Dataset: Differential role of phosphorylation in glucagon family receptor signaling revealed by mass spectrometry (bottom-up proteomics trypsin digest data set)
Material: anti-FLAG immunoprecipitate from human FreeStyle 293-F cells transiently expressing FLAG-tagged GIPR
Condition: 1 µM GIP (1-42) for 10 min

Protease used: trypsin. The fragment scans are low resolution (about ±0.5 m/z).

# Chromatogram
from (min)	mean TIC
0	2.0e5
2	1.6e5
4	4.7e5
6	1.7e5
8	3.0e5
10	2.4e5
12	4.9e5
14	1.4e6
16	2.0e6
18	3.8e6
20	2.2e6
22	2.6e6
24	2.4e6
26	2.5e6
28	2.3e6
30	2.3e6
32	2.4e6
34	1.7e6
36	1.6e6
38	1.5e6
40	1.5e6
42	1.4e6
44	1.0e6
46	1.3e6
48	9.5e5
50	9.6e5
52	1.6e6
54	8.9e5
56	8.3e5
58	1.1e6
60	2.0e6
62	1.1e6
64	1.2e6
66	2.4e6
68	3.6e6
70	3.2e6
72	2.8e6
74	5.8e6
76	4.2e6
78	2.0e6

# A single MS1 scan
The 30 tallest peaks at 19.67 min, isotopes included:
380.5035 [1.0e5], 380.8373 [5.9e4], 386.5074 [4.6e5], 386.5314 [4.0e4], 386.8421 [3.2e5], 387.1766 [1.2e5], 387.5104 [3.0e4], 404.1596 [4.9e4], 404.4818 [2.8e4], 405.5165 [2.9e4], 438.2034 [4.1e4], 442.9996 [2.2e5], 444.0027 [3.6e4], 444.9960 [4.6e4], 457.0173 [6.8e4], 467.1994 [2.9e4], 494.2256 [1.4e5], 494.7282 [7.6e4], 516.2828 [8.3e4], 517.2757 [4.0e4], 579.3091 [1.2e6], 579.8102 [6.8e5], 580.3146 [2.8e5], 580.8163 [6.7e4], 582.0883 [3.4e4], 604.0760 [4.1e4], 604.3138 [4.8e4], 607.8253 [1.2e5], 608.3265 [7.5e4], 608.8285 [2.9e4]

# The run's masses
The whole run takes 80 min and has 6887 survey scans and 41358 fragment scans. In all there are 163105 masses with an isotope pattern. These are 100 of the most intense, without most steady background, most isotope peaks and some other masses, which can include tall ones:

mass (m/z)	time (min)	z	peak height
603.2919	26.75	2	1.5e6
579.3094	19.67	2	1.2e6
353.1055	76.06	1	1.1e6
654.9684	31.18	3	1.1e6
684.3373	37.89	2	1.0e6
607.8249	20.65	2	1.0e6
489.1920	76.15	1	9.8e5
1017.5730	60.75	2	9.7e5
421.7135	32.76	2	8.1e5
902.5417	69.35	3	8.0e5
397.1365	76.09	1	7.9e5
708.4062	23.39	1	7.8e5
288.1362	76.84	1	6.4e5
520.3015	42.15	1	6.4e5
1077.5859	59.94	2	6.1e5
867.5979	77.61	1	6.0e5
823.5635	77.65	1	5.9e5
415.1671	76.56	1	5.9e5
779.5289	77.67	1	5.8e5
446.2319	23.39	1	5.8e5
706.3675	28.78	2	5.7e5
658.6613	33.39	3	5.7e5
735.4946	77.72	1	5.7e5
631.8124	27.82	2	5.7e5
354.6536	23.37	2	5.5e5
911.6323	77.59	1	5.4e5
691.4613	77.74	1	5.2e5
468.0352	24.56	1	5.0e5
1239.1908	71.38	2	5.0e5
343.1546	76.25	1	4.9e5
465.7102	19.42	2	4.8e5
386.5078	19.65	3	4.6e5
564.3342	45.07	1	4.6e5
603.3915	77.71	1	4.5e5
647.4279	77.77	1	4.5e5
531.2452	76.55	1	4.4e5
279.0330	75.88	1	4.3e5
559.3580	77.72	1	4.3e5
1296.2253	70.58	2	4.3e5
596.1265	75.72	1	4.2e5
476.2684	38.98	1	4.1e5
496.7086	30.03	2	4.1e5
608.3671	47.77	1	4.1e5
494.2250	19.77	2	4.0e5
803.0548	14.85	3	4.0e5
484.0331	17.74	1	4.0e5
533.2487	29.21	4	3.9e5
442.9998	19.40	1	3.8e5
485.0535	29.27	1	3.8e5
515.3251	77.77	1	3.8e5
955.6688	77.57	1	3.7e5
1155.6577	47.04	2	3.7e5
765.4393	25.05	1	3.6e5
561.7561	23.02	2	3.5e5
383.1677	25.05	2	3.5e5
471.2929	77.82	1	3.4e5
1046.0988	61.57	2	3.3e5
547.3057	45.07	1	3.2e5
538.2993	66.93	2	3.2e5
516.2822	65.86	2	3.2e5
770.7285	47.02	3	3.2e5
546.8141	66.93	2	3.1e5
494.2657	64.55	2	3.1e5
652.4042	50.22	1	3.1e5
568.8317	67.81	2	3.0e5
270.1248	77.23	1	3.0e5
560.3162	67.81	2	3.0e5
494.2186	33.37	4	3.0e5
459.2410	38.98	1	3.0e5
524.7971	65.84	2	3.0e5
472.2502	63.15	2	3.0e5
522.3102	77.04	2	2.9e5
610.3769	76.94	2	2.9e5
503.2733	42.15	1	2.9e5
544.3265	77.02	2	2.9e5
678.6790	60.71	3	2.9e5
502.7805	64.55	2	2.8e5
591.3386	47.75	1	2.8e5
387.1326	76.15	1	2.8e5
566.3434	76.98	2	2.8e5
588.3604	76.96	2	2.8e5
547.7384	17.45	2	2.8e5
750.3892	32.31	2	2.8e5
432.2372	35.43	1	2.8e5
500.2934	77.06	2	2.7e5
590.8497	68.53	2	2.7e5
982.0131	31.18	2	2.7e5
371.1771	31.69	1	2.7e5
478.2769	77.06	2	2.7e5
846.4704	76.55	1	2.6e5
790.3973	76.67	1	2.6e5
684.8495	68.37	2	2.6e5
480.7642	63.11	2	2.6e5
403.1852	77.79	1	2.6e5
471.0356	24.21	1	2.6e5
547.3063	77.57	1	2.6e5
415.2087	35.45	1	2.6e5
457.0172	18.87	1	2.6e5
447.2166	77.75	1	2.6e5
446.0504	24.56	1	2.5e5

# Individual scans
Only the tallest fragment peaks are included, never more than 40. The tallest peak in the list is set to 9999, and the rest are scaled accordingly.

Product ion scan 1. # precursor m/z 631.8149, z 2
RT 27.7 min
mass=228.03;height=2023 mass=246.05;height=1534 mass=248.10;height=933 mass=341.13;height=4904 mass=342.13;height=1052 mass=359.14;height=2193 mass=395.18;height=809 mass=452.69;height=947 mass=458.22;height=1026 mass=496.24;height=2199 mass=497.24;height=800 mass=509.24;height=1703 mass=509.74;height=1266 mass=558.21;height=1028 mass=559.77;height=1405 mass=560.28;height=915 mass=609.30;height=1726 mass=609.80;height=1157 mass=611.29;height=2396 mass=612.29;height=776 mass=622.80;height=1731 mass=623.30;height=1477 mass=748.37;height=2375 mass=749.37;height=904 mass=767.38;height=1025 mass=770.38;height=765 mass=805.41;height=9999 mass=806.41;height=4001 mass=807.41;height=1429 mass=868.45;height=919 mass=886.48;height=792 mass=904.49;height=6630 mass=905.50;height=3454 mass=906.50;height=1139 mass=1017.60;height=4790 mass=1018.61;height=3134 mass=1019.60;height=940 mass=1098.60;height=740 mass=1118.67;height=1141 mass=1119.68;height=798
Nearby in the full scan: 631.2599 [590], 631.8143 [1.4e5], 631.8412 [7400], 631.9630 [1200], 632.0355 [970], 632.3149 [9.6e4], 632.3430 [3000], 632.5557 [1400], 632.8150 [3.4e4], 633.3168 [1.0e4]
Call: (cam)-STLVGHDTFTK
Probability correct: 0.80
Fragment matches: 248.10 -> y_2 | 395.18 -> y_3 | 496.24 -> y_4 | 611.29 -> y_5 | 748.37 -> y_6 | 805.41 -> y_7 | 904.49 -> y_8 | 452.69 -> y_8++ | 1017.60 -> y_9 | 509.24 -> y_9++ | 1118.67 -> y_10 | 559.77 -> y_10++ | 246.05 -> b_2 | 359.14 -> b_3 | 458.22 -> b_4 | 767.38 -> b_7 | 868.45 -> b_8 | 886.48 -> y_8-H2O | 228.03 -> b_2-H2O | 341.13 -> b_3-H2O | 1098.60 -> b_10-H2O | 622.80 -> p-H2O++ | 612.29 -> y_5 iso1 | 806.41 -> y_7 iso1 | 905.50 -> y_8 iso1 | 1018.61 -> y_9 iso1 | 1119.68 -> y_10 iso1

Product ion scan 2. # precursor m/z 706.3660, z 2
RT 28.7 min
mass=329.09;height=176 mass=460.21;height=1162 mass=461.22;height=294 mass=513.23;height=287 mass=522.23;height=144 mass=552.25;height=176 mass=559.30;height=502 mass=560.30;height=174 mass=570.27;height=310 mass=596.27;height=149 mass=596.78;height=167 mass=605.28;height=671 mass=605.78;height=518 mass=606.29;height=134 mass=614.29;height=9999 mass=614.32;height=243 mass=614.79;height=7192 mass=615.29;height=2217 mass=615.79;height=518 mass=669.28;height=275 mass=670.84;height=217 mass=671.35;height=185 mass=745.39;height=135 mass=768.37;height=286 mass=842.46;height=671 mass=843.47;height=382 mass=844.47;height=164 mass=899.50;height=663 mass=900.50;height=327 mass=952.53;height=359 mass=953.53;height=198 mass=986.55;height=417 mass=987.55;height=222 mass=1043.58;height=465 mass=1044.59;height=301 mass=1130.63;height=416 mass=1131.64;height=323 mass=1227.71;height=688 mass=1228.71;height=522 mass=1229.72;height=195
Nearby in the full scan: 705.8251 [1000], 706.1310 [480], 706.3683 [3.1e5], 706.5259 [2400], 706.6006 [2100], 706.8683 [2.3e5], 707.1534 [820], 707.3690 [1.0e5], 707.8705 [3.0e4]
Call: ALPSGSGPGEVPTSR
Probability correct: 0.99
Fragment matches: 460.21 -> y_4 | 559.30 -> y_5 | 842.46 -> y_8 | 899.50 -> y_9 | 986.55 -> y_10 | 1043.58 -> y_11 | 1130.63 -> y_12 | 1227.71 -> y_13 | 614.29 -> y_13++ | 670.84 -> y_14++ | 513.23 -> b_6 | 570.27 -> b_7 | 952.53 -> b_11 | 461.22 -> y_4 iso1 | 560.30 -> y_5 iso1 | 843.47 -> y_8 iso1 | 900.50 -> y_9 iso1 | 953.53 -> b_11 iso1 | 987.55 -> y_10 iso1 | 1044.59 -> y_11 iso1 | 1131.64 -> y_12 iso1 | 1228.71 -> y_13 iso1

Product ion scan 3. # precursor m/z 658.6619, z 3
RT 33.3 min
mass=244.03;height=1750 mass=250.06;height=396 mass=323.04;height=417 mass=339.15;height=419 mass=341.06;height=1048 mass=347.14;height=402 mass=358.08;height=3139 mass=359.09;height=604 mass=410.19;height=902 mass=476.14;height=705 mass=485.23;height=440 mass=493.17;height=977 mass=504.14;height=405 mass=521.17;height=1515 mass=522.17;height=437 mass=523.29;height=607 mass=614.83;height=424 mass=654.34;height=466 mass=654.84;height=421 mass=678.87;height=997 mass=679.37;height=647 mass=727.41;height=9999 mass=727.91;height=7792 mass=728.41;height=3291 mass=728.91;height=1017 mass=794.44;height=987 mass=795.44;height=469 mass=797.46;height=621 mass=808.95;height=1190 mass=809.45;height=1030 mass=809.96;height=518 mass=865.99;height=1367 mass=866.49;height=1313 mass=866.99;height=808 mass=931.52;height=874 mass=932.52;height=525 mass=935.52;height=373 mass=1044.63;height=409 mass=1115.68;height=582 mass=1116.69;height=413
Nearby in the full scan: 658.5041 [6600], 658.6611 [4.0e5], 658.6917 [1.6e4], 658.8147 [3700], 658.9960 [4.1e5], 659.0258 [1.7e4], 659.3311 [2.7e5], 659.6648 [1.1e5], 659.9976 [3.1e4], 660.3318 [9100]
Call: DQNYPGAIAIHHPNVAEK
Probability correct: 0.99
Fragment matches: 347.14 -> y_3 | 794.44 -> y_7 | 931.52 -> y_8 | 1044.63 -> y_9 | 1115.68 -> y_10 | 614.83 -> y_11++ | 410.19 -> y_11+++ | 678.87 -> y_13++ | 727.41 -> y_14++ | 808.95 -> y_15++ | 865.99 -> y_16++ | 244.03 -> b_2 | 358.08 -> b_3 | 521.17 -> b_4 | 341.06 -> b_3-NH3 | 504.14 -> b_4-NH3 | 493.17 -> a_4 | 359.09 -> b_3 iso1 | 795.44 -> y_7 iso1 | 932.52 -> y_8 iso1 | 1116.69 -> y_10 iso1

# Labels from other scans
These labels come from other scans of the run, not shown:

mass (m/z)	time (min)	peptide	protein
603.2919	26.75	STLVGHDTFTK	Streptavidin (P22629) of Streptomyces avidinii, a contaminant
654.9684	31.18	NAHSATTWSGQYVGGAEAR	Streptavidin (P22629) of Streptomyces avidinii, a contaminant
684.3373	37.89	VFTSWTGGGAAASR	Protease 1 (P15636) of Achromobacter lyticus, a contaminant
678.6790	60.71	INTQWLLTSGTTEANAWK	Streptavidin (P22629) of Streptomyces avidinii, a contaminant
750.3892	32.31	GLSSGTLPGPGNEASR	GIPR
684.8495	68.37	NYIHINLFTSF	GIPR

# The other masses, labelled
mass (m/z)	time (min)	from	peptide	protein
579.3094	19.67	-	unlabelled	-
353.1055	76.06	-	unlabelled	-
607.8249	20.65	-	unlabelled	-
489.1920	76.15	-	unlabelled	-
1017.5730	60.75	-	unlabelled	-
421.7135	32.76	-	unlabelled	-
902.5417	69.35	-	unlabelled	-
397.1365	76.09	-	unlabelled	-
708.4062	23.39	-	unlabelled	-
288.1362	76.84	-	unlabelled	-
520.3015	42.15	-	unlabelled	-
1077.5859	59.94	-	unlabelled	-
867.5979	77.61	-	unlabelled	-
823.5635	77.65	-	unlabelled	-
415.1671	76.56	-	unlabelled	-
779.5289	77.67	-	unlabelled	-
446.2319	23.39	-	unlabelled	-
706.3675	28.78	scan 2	ALPSGSGPGEVPTSR	GIPR
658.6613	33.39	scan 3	DQNYPGAIAIHHPNVAEK	Protease 1 (P15636) of Achromobacter lyticus, a contaminant
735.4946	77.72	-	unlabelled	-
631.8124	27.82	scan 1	(cam)-STLVGHDTFTK (uncertain)	Streptavidin (P22629) of Streptomyces avidinii, a contaminant, if the peptide is right
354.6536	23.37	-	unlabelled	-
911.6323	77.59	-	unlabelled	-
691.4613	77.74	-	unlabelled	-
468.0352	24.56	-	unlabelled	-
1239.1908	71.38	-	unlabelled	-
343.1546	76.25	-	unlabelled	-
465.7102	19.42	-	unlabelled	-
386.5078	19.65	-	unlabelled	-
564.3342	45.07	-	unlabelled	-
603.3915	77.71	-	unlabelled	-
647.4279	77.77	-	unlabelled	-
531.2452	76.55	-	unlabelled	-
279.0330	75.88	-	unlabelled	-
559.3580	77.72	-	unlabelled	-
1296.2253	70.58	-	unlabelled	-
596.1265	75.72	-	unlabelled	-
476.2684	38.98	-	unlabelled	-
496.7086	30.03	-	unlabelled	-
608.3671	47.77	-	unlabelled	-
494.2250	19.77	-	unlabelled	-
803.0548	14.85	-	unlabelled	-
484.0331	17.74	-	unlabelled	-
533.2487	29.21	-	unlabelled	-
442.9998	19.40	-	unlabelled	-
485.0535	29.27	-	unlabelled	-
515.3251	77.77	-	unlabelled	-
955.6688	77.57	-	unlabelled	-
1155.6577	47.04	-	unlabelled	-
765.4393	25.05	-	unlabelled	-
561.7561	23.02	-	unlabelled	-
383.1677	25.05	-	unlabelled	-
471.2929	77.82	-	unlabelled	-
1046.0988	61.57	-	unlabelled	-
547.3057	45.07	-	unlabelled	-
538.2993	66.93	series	likely an ethoxylated polymer, one of a series with steps of C2H4O	-
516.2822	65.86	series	likely an ethoxylated polymer, one of a series with steps of C2H4O	-
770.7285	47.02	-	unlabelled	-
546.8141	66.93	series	likely an ethoxylated polymer, one of a series with steps of C2H4O	-
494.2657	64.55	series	likely an ethoxylated polymer, one of a series with steps of C2H4O	-
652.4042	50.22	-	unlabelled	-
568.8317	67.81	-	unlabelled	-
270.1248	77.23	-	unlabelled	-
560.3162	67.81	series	likely an ethoxylated polymer, one of a series with steps of C2H4O	-
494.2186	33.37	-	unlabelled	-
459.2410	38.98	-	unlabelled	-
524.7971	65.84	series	likely an ethoxylated polymer, one of a series with steps of C2H4O	-
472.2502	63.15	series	likely an ethoxylated polymer, one of a series with steps of C2H4O	-
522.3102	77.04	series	likely an ethoxylated polymer, one of a series with steps of C2H4O	-
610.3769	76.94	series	likely an ethoxylated polymer, one of a series with steps of C2H4O	-
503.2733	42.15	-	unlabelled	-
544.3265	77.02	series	likely an ethoxylated polymer, one of a series with steps of C2H4O	-
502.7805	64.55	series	likely an ethoxylated polymer, one of a series with steps of C2H4O	-
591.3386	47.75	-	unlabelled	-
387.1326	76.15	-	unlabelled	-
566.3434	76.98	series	likely an ethoxylated polymer, one of a series with steps of C2H4O	-
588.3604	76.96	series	likely an ethoxylated polymer, one of a series with steps of C2H4O	-
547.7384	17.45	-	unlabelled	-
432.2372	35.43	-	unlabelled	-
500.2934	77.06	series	likely an ethoxylated polymer, one of a series with steps of C2H4O	-
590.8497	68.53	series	likely an ethoxylated polymer, one of a series with steps of C2H4O	-
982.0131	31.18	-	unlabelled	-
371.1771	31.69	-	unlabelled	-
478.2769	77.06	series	likely an ethoxylated polymer, one of a series with steps of C2H4O	-
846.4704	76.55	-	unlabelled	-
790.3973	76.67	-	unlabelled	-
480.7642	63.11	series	likely an ethoxylated polymer, one of a series with steps of C2H4O	-
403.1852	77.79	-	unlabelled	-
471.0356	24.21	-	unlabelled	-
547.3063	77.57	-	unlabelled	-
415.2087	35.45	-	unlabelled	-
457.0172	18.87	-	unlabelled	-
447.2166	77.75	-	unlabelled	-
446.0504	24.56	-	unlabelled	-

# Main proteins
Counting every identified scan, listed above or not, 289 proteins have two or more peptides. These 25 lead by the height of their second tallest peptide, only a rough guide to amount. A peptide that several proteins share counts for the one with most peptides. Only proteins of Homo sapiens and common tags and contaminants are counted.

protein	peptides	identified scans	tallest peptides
Streptavidin (P22629, Streptomyces avidinii), a common contaminant	6	84	1.5e6 1.1e6 2.9e5
Protease 1 (P15636, Achromobacter lyticus), a common contaminant	10	76	1.0e6 5.8e5 1.6e5
Gastric inhibitory polypeptide receptor (GIPR, P48546)	13	43	5.7e5 2.8e5 2.6e5
Heat shock 70 kDa protein 1A (HSPA1A, P0DMV8)	15	60	2.5e5 2.3e5 1.4e5
Tubulin beta-4B chain (TUBB4B, P68371)	12	49	1.9e5 7.7e4 3.7e4
Calmodulin-1 (CALM1, P0DP23)	2	8	7.6e4 6.6e4
Actin, cytoplasmic 2 (ACTG1, P63261) (or a close relative)	10	23	1.5e5 5.4e4 2.2e4
Myosin-9 (MYH9, P35579)	49	106	6.3e4 5.0e4 4.8e4
Myosin regulatory light chain 12A (MYL12A, P19105) (or a close relative)	5	14	5.4e4 4.9e4 4.0e4
Myosin light polypeptide 6 (MYL6, P60660)	6	22	1.0e5 4.4e4 2.8e4
Vimentin (VIM, P08670)	11	29	5.5e4 3.8e4 3.1e4
Lipoamide acyltransferase component of branched-chain alpha-keto acid dehydrogenase complex, mitochondrial (DBT, P11182)	6	25	5.5e4 3.4e4 1.2e4
Methylcrotonoyl-CoA carboxylase beta chain, mitochondrial (MCCC2, Q9HCC0)	11	45	4.2e4 3.2e4 2.8e4
Albumin (ALB, P02769, Bos taurus), a common contaminant	19	48	6.9e4 3.1e4 2.8e4
Tubulin alpha-1B chain (TUBA1B, P68363) (or a close relative)	2	7	1.1e5 3.0e4
Dihydrolipoyllysine-residue acetyltransferase component of pyruvate dehydrogenase complex, mitochondrial (DLAT, P10515)	8	17	5.4e4 2.6e4 2.6e4
Elongation factor 1-alpha 1 (EEF1A1, P68104) (or a close relative)	3	10	2.7e4 2.6e4 8700
Small ribosomal subunit protein eS7 (RPS7, P62081)	3	7	3.1e4 2.4e4 1.5e4
Keratin, type II cytoskeletal 1 (KRT1, P04264), a common contaminant	18	30	2.5e4 2.3e4 1.7e4
Sarcoplasmic/endoplasmic reticulum calcium ATPase 2 (ATP2A2, P16615)	15	28	2.6e4 2.2e4 2.2e4
ADP/ATP translocase 2 (SLC25A5, P05141)	4	9	2.4e4 2.2e4 1.5e4
Stress-70 protein, mitochondrial (HSPA9, P38646)	13	28	2.6e4 1.9e4 1.7e4
Propionyl-CoA carboxylase beta chain, mitochondrial (PCCB, P05166)	10	27	2.1e4 1.9e4 1.6e4
Elongation factor 1-delta (EEF1D, P29692)	8	18	2.0e4 1.9e4 1.4e4
Large ribosomal subunit protein eL8 (RPL7A, P62424)	4	10	2.0e4 1.8e4 5000